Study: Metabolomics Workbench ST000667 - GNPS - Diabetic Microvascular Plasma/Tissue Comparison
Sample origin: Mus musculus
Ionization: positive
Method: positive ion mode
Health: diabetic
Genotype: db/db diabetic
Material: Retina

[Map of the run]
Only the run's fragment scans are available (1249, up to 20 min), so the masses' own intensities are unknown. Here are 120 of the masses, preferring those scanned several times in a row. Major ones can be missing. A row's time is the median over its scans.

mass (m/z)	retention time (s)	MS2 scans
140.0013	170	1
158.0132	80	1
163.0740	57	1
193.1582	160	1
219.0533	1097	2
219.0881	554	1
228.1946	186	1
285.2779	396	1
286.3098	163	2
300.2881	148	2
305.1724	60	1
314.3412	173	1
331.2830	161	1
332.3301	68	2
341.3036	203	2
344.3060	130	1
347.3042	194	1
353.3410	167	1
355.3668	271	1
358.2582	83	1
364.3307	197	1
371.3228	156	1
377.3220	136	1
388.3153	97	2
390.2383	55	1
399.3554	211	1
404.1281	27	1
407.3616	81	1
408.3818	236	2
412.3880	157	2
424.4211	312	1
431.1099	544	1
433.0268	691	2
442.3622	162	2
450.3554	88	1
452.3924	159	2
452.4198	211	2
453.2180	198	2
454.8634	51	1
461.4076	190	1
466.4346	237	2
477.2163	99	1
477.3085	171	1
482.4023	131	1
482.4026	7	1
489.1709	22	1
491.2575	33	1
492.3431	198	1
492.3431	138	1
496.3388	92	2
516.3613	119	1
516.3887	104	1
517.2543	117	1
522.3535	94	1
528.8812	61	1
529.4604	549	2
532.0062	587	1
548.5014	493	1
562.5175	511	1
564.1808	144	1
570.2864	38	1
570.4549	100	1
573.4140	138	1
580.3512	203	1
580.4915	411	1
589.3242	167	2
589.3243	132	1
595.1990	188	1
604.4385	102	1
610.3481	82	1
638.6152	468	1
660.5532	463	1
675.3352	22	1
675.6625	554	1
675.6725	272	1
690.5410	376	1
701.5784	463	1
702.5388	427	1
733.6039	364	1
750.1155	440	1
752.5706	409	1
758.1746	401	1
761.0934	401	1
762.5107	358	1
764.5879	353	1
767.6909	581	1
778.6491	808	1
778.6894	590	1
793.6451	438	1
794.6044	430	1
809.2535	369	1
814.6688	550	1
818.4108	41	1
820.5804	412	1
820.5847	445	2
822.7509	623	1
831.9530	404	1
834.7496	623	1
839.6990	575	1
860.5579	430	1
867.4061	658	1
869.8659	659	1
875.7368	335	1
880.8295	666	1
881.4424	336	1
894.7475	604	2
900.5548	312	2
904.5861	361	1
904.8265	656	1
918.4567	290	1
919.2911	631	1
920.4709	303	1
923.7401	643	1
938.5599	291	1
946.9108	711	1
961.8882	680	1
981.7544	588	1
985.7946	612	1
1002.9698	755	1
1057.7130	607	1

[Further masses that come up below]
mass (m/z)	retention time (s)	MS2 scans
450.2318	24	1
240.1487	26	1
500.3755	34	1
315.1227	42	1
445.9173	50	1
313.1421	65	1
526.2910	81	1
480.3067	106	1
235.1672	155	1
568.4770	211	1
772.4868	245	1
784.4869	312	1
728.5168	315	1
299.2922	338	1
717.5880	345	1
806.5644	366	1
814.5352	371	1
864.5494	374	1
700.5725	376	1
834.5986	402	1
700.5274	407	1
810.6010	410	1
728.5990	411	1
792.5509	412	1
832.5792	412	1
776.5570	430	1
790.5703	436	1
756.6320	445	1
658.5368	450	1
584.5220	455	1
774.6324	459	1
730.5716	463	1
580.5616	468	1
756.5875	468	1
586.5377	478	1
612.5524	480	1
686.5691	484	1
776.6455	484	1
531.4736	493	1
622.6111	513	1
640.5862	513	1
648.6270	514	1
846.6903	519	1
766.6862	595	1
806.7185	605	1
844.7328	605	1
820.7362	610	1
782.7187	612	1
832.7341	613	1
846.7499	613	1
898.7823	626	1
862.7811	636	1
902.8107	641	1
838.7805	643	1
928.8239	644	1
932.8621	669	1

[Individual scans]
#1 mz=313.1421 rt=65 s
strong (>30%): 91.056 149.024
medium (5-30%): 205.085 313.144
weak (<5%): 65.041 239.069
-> Likely Benzyl butyl phthalate, CCCCOC(=O)c1ccccc1C(=O)OCc1ccccc1 or a close isomer (C19H20O4, [M+H]+). Class: Benzene and substituted derivatives.
Assigned peaks: m/z 149.024 C8H5O3+ (C11H16O lost) | m/z 205.085 C12H13O3+ (C7H8O lost) | m/z 239.069 C15H11O3+ (C4H10O lost) | m/z 313.144 C19H21O4+ precursor

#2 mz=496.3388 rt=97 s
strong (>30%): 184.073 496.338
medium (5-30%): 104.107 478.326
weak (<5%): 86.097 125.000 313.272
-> LPC 16:0, C24H50NO7P, [M+H]+; lysophosphatidylcholine by its class-specific fragments.
Assigned peaks: m/z 86.097 C5H12N+ | m/z 104.107 C5H14NO+ | m/z 125.000 C2H6O4P+ | m/z 184.073 C5H15NO4P+ | m/z 496.338 C24H51NO7P+ precursor

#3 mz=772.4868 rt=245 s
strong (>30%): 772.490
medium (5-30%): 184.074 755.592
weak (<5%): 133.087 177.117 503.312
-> phosphatidylcholine; PC 36:9; C44H70NO8P; [M+H]+. Only the total of carbons and double bonds is known.
Assigned peaks: m/z 184.074 C5H15NO4P+ | m/z 503.312 C26H48O7P+ | m/z 772.490 C44H71NO8P+ precursor

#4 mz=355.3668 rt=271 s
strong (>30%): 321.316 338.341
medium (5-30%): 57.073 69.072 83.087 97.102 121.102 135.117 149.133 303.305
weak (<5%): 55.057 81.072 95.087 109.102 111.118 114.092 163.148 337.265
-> A weak lead: FA 22:1 amide, C22H43NO, [M+NH4]+. Another ion of the same compound would help confirm this.
Assigned peaks: m/z 121.102 C9H13+ | m/z 135.117 C10H15+ | m/z 149.133 C11H17+ | m/z 163.148 C12H19+ | m/z 338.341 C22H44NO+ (NH3 lost)

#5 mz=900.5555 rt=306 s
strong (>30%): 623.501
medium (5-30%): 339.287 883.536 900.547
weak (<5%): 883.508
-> Fragments are those of a phosphatidylinositol. Mass fits PI 38:6, C47H79O13P, as [M+NH4]+. Sum composition; the individual chains are not resolved.
Assigned peaks: m/z 883.536 C47H80O13P+ (NH3 lost)

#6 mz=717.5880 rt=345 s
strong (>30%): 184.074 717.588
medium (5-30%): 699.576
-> sphingomyelin; SM 35:1;O2; C40H81N2O6P; [M+H]+. Only the total of carbons and double bonds is known.
Assigned peaks: m/z 184.074 C5H15NO4P+ | m/z 717.588 C40H82N2O6P+ precursor

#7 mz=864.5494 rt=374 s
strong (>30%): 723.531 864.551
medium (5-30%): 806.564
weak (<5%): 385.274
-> Fragments are those of a phosphatidylethanolamine. Mass fits PE 46:12, C51H78NO8P, as [M+H]+.
Assigned peaks: m/z 806.564 C50H79O6P+• | m/z 864.551 C51H79NO8P+ precursor

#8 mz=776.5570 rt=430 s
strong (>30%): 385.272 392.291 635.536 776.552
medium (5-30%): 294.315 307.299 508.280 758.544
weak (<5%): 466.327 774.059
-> Level 3: C45H78NO7P | [M+H]+ | PE O-40:7 or isomer. Sum composition; the individual chains are not resolved.
Assigned peaks: m/z 294.315 C20H40N+ | m/z 307.299 C21H39O+ | m/z 392.291 C20H43NO4P+ | m/z 466.327 C23H49NO6P+ | m/z 508.280 C27H43NO6P+ | m/z 776.552 C45H79NO7P+ precursor

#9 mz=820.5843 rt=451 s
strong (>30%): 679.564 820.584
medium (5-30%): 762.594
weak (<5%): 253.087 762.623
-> phosphatidylethanolamine; PE 42:6; C47H82NO8P; [M+H]+. Only the total of carbons and double bonds is known.
Assigned peaks: m/z 253.087 C16H13O3+ | m/z 762.594 C46H83O6P+• | m/z 820.584 C47H83NO8P+ precursor

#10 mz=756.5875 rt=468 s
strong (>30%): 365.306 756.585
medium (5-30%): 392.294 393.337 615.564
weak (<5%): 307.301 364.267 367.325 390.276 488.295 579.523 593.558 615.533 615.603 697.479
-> Level 3: C43H82NO7P | [M+H]+ | PE O-38:3 or isomer.
Assigned peaks: m/z 307.301 C21H39O+ | m/z 365.306 C23H41O3+ | m/z 367.325 C26H41N+• | m/z 390.276 C20H41NO4P+ | m/z 756.585 C43H83NO7P+ precursor

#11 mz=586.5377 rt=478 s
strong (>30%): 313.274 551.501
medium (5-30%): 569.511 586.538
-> DG 16:0_16:0, C35H68O5, [M+NH4]+; diacylglycerol by its class-specific fragments.
Assigned peaks: m/z 313.274 C19H37O3+ | m/z 551.501 C35H67O4+ (H2O + NH3 lost) | m/z 586.538 C35H72NO5+ precursor

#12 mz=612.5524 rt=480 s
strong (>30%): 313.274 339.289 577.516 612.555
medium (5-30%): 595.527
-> DG 16:0_18:1, C37H70O5, [M+NH4]+; diacylglycerol by its class-specific fragments. Chain lengths come from the fragments; sn-positions and double-bond positions are open.
Assigned peaks: m/z 313.274 C19H37O3+ | m/z 339.289 C21H39O3+ | m/z 595.527 C37H71O5+ (NH3 lost) | m/z 612.555 C37H74NO5+ precursor

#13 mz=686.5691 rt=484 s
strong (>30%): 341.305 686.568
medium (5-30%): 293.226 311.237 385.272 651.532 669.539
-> [M+NH4]+ of DG 18:0_22:6, C43H72O5 (rule-based lipid annotation). Chain lengths come from the fragments; sn-positions and double-bond positions are open.
Assigned peaks: m/z 293.226 C22H29+ | m/z 311.237 C22H31O+ | m/z 341.305 C21H41O3+ | m/z 385.272 C25H37O3+ | m/z 651.532 C43H71O4+ (H2O + NH3 lost) | m/z 686.568 C43H76NO5+ precursor

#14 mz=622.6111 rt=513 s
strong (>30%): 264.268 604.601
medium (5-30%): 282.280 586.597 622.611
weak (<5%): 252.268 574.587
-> The fragments point to ceramide: Cer 18:1;O2/22:0, C40H79NO3, [M+H]+.
Assigned peaks: m/z 252.268 C17H34N+ | m/z 264.268 C18H34N+ | m/z 282.280 C18H36NO+ | m/z 604.601 C40H78NO2+ (H2O lost) | m/z 622.611 C40H80NO3+ precursor

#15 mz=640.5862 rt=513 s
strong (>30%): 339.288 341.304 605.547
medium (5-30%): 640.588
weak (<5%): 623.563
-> The fragments point to diacylglycerol: DG 18:0_18:1, C39H74O5, [M+NH4]+. Chain lengths come from the fragments; sn-positions and double-bond positions are open.
Assigned peaks: m/z 339.288 C21H39O3+ | m/z 341.304 C21H41O3+ | m/z 605.547 C39H73O4+ (H2O + NH3 lost) | m/z 623.563 C39H75O5+ (NH3 lost) | m/z 640.588 C39H78NO5+ precursor

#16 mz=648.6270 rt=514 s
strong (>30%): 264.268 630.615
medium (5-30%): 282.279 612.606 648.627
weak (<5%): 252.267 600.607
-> Lipid: Cer 18:1;O2/24:1 (C42H81NO3, [M+H]+).
Assigned peaks: m/z 264.268 C18H34N+ | m/z 282.279 C18H36NO+ | m/z 612.606 C42H78NO+ (2 H2O lost) | m/z 648.627 C42H82NO3+ precursor

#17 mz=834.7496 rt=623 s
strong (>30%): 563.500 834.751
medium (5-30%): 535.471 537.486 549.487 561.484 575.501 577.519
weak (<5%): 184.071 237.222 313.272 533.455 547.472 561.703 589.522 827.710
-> [M+NH4]+ of TG 49:2, C52H96O6 (rule-based lipid annotation). Sum composition; the individual chains are not resolved.
Assigned peaks: m/z 535.471 C34H63O4+ | m/z 537.486 C34H65O4+ | m/z 547.472 C35H63O4+ | m/z 549.487 C35H65O4+ | m/z 575.501 C37H67O4+ | m/z 577.519 C37H69O4+ | m/z 589.522 C38H69O4+ | m/z 834.751 C52H100NO6+ precursor

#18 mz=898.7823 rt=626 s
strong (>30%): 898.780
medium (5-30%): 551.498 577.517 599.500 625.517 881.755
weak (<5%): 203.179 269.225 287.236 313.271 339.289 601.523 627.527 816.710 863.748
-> Lipid: TG 54:5 (C57H100O6, [M+NH4]+).
Assigned peaks: m/z 203.179 C15H23+ | m/z 287.236 C20H31O+ | m/z 339.289 C21H39O3+ | m/z 577.517 C37H69O4+ | m/z 625.517 C41H69O4+ | m/z 816.710 C51H94NO6+ (C6H10 lost) | m/z 881.755 C57H101O6+ (NH3 lost) | m/z 898.780 C57H104NO6+ precursor

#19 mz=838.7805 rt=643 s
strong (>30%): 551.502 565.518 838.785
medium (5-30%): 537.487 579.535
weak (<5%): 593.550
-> [M+NH4]+ of TG 49:0, C52H100O6 (rule-based lipid annotation).
Assigned peaks: m/z 537.487 C34H65O4+ | m/z 551.502 C35H67O4+ | m/z 565.518 C36H69O4+ | m/z 579.535 C37H71O4+ | m/z 593.550 C38H73O4+ | m/z 838.785 C52H104NO6+ precursor

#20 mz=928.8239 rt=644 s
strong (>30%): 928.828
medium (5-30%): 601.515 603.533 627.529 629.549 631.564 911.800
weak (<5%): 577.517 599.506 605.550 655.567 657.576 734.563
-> [M+NH4]+ of TG 56:4, C59H106O6 (rule-based lipid annotation). Sum composition; the individual chains are not resolved.
Assigned peaks: m/z 603.533 C39H71O4+ | m/z 605.550 C39H73O4+ | m/z 629.549 C41H73O4+ | m/z 631.564 C41H75O4+ | m/z 655.567 C43H75O4+ | m/z 928.828 C59H110NO6+ precursor

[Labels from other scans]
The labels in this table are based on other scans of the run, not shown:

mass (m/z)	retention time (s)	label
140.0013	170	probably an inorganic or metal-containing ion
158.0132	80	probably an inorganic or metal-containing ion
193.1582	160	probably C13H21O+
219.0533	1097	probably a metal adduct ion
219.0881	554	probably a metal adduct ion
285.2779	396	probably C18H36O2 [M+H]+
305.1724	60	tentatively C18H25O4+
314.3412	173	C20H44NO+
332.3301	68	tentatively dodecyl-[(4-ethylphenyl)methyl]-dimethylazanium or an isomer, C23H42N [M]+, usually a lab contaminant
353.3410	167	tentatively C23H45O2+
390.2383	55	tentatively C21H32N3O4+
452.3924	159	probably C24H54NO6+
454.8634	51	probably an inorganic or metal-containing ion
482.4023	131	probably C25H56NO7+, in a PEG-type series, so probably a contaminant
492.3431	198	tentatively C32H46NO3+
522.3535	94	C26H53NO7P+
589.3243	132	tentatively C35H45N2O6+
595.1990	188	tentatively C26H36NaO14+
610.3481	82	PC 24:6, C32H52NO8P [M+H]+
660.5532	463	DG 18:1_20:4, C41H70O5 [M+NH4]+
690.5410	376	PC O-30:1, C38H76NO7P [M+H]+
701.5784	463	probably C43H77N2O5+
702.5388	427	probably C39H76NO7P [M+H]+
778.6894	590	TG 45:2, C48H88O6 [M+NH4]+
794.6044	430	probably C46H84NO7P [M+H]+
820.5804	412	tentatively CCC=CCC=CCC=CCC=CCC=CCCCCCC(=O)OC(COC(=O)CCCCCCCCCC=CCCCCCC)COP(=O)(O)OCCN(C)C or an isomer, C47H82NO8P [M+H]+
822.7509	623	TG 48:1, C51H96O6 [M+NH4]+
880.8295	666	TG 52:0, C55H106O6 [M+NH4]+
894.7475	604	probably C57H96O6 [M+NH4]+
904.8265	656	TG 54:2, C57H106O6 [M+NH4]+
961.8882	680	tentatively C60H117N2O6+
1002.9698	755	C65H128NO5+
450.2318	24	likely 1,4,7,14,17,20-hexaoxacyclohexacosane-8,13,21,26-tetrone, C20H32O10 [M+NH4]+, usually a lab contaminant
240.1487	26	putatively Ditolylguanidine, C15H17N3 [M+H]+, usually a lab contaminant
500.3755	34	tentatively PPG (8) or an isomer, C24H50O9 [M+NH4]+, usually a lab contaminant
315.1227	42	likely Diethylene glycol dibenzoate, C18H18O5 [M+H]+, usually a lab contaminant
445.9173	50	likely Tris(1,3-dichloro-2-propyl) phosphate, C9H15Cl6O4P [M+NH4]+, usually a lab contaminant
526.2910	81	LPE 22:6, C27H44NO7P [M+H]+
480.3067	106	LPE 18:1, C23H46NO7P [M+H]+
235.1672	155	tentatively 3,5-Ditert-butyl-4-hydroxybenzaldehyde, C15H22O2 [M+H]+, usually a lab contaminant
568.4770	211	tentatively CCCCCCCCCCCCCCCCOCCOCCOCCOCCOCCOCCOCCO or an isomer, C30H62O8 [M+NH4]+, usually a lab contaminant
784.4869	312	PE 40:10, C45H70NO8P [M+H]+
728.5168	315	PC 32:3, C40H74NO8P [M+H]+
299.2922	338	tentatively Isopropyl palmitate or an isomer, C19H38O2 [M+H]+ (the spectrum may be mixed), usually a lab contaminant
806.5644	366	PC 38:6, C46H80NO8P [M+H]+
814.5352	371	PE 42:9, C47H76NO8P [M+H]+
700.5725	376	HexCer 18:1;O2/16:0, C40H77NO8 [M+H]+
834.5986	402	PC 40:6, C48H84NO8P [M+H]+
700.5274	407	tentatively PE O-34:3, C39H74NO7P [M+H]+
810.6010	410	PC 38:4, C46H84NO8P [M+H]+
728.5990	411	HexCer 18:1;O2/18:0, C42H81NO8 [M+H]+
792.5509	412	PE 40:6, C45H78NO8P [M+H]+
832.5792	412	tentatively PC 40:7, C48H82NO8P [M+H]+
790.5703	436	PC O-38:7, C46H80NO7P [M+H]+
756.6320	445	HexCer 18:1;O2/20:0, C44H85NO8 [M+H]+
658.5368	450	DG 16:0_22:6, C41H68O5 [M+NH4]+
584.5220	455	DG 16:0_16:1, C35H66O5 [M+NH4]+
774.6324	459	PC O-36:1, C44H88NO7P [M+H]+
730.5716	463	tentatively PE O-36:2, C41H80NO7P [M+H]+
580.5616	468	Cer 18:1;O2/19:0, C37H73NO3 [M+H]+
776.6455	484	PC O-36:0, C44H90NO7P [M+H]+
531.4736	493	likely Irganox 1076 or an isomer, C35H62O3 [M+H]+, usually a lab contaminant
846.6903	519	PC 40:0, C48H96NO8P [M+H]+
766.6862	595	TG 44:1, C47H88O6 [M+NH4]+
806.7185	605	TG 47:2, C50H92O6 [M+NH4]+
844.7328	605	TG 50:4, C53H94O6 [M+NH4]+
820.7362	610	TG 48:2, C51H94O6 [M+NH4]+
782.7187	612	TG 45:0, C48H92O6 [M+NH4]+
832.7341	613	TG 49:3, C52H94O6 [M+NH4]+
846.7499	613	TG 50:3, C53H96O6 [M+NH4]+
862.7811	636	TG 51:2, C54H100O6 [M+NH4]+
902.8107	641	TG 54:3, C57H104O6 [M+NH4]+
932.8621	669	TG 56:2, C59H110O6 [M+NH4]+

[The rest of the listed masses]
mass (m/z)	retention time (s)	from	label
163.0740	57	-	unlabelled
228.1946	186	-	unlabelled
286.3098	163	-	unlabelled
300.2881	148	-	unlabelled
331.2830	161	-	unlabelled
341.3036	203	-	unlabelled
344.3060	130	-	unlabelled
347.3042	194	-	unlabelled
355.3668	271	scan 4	tentatively FA 22:1 amide, C22H43NO [M+NH4]+, usually a lab contaminant
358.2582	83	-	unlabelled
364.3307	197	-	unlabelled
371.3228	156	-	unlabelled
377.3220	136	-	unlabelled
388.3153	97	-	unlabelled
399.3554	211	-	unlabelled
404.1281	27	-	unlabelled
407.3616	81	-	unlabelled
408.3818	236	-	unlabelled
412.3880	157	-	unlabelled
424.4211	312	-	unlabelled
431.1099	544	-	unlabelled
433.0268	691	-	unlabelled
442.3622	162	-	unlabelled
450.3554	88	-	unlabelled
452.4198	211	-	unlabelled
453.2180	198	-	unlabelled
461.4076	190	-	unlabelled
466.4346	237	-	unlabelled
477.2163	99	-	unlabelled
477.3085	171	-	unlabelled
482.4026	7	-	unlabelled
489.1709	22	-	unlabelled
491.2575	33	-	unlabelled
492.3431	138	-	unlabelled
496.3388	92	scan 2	LPC 16:0, C24H50NO7P [M+H]+
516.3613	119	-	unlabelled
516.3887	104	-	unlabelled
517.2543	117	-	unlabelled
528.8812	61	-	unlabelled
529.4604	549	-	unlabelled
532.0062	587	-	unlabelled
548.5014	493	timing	probably [M+NH4]+ of the molecule that gives 531.4736 (likely Irganox 1076 or an isomer), usually a lab contaminant
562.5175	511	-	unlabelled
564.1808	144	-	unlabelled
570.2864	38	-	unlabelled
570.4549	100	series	probably an ethoxylated polymer, in a series with steps of C2H4O
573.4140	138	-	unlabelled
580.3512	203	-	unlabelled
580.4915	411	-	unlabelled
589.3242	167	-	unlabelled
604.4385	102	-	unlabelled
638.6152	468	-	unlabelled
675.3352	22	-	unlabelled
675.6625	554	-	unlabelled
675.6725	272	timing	probably [2M+H]+ of the molecule that gives 355.3668 (tentatively FA 22:1 amide), usually a lab contaminant
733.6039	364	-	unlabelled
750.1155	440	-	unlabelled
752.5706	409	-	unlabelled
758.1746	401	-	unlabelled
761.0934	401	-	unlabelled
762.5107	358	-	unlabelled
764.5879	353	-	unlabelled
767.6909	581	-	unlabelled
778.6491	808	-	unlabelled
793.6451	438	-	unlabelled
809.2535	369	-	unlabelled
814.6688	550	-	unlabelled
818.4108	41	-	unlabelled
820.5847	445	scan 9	PE 42:6, C47H82NO8P [M+H]+
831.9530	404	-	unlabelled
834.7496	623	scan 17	TG 49:2, C52H96O6 [M+NH4]+
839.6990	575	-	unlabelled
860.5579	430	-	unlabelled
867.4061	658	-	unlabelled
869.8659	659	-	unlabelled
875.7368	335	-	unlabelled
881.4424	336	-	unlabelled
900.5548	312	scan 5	PI 38:6, C47H79O13P [M+NH4]+
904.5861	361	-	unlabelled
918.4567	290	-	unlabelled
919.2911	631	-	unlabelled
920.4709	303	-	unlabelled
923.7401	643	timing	probably [M+K]+ of the molecule that gives 902.8107 (TG 54:3)
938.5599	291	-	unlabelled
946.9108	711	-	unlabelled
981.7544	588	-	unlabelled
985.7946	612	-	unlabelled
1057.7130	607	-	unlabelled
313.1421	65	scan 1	likely Benzyl butyl phthalate or an isomer, C19H20O4 [M+H]+, usually a lab contaminant
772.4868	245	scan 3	PC 36:9, C44H70NO8P [M+H]+
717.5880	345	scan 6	SM 35:1;O2, C40H81N2O6P [M+H]+
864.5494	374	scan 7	PE 46:12, C51H78NO8P [M+H]+
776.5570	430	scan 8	tentatively PE O-40:7 or an isomer, C45H78NO7P [M+H]+
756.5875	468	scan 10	tentatively PE O-38:3 or an isomer, C43H82NO7P [M+H]+
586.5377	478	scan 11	DG 16:0_16:0, C35H68O5 [M+NH4]+
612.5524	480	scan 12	DG 16:0_18:1, C37H70O5 [M+NH4]+
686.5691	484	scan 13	DG 18:0_22:6, C43H72O5 [M+NH4]+
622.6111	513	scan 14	Cer 18:1;O2/22:0, C40H79NO3 [M+H]+
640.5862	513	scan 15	DG 18:0_18:1, C39H74O5 [M+NH4]+
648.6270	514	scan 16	Cer 18:1;O2/24:1, C42H81NO3 [M+H]+
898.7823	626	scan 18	TG 54:5, C57H100O6 [M+NH4]+
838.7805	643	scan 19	TG 49:0, C52H100O6 [M+NH4]+
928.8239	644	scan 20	TG 56:4, C59H106O6 [M+NH4]+

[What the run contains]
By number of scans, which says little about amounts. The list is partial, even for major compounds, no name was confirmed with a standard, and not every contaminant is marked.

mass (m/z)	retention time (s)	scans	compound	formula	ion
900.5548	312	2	PI 38:6	C47H79O13P	[M+NH4]+
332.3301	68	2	tentatively dodecyl-[(4-ethylphenyl)methyl]-dimethylazanium or an isomer, usually a lab contaminant	C23H42N	[M]+
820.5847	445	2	PE 42:6	C47H82NO8P	[M+H]+
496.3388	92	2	LPC 16:0	C24H50NO7P	[M+H]+
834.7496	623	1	TG 49:2	C52H96O6	[M+NH4]+
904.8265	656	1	TG 54:2	C57H106O6	[M+NH4]+
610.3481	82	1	PC 24:6	C32H52NO8P	[M+H]+
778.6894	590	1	TG 45:2	C48H88O6	[M+NH4]+
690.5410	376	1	PC O-30:1	C38H76NO7P	[M+H]+
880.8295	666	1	TG 52:0	C55H106O6	[M+NH4]+
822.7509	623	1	TG 48:1	C51H96O6	[M+NH4]+
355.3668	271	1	tentatively FA 22:1 amide, usually a lab contaminant	C22H43NO	[M+NH4]+
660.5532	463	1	DG 18:1_20:4	C41H70O5	[M+NH4]+
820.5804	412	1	tentatively CCC=CCC=CCC=CCC=CCC=CCCCCCC(=O)OC(COC(=O)CCCCCCCCCC=CCCCCCC)COP(=O)(O)OCCN(C)C or an isomer	C47H82NO8P	[M+H]+
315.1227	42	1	likely Diethylene glycol dibenzoate, usually a lab contaminant	C18H18O5	[M+H]+
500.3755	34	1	tentatively PPG (8) or an isomer, usually a lab contaminant	C24H50O9	[M+NH4]+
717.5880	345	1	SM 35:1;O2	C40H81N2O6P	[M+H]+
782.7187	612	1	TG 45:0	C48H92O6	[M+NH4]+
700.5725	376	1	HexCer 18:1;O2/16:0	C40H77NO8	[M+H]+
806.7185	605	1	TG 47:2	C50H92O6	[M+NH4]+
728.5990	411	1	HexCer 18:1;O2/18:0	C42H81NO8	[M+H]+
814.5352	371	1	PE 42:9	C47H76NO8P	[M+H]+
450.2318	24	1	likely 1,4,7,14,17,20-hexaoxacyclohexacosane-8,13,21,26-tetrone, usually a lab contaminant	C20H32O10	[M+NH4]+
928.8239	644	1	TG 56:4	C59H106O6	[M+NH4]+
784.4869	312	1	PE 40:10	C45H70NO8P	[M+H]+
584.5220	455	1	DG 16:0_16:1	C35H66O5	[M+NH4]+
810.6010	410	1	PC 38:4	C46H84NO8P	[M+H]+
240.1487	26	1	putatively Ditolylguanidine, usually a lab contaminant	C15H17N3	[M+H]+
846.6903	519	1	PC 40:0	C48H96NO8P	[M+H]+
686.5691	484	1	DG 18:0_22:6	C43H72O5	[M+NH4]+
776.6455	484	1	PC O-36:0	C44H90NO7P	[M+H]+
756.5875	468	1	tentatively PE O-38:3 or an isomer	C43H82NO7P	[M+H]+
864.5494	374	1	PE 46:12	C51H78NO8P	[M+H]+
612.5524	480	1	DG 16:0_18:1	C37H70O5	[M+NH4]+
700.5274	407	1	tentatively PE O-34:3	C39H74NO7P	[M+H]+
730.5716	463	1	tentatively PE O-36:2	C41H80NO7P	[M+H]+
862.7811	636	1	TG 51:2	C54H100O6	[M+NH4]+
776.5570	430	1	tentatively PE O-40:7 or an isomer	C45H78NO7P	[M+H]+
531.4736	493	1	likely Irganox 1076 or an isomer, usually a lab contaminant	C35H62O3	[M+H]+
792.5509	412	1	PE 40:6	C45H78NO8P	[M+H]+
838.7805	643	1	TG 49:0	C52H100O6	[M+NH4]+
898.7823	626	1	TG 54:5	C57H100O6	[M+NH4]+
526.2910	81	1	LPE 22:6	C27H44NO7P	[M+H]+
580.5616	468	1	Cer 18:1;O2/19:0	C37H73NO3	[M+H]+
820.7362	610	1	TG 48:2	C51H94O6	[M+NH4]+
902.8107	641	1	TG 54:3	C57H104O6	[M+NH4]+
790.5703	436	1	PC O-38:7	C46H80NO7P	[M+H]+
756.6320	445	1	HexCer 18:1;O2/20:0	C44H85NO8	[M+H]+
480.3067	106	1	LPE 18:1	C23H46NO7P	[M+H]+
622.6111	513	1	Cer 18:1;O2/22:0	C40H79NO3	[M+H]+
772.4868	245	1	PC 36:9	C44H70NO8P	[M+H]+
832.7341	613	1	TG 49:3	C52H94O6	[M+NH4]+
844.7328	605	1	TG 50:4	C53H94O6	[M+NH4]+
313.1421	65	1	likely Benzyl butyl phthalate or an isomer, usually a lab contaminant	C19H20O4	[M+H]+
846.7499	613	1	TG 50:3	C53H96O6	[M+NH4]+
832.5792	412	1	tentatively PC 40:7	C48H82NO8P	[M+H]+
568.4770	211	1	tentatively CCCCCCCCCCCCCCCCOCCOCCOCCOCCOCCOCCOCCO or an isomer, usually a lab contaminant	C30H62O8	[M+NH4]+
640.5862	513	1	DG 18:0_18:1	C39H74O5	[M+NH4]+
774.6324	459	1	PC O-36:1	C44H88NO7P	[M+H]+
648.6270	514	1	Cer 18:1;O2/24:1	C42H81NO3	[M+H]+
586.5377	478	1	DG 16:0_16:0	C35H68O5	[M+NH4]+
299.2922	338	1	tentatively Isopropyl palmitate or an isomer (the spectrum may be mixed), usually a lab contaminant	C19H38O2	[M+H]+
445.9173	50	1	likely Tris(1,3-dichloro-2-propyl) phosphate, usually a lab contaminant	C9H15Cl6O4P	[M+NH4]+
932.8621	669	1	TG 56:2	C59H110O6	[M+NH4]+
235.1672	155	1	tentatively 3,5-Ditert-butyl-4-hydroxybenzaldehyde, usually a lab contaminant	C15H22O2	[M+H]+
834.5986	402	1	PC 40:6	C48H84NO8P	[M+H]+
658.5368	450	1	DG 16:0_22:6	C41H68O5	[M+NH4]+
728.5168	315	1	PC 32:3	C40H74NO8P	[M+H]+
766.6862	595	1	TG 44:1	C47H88O6	[M+NH4]+
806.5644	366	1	PC 38:6	C46H80NO8P	[M+H]+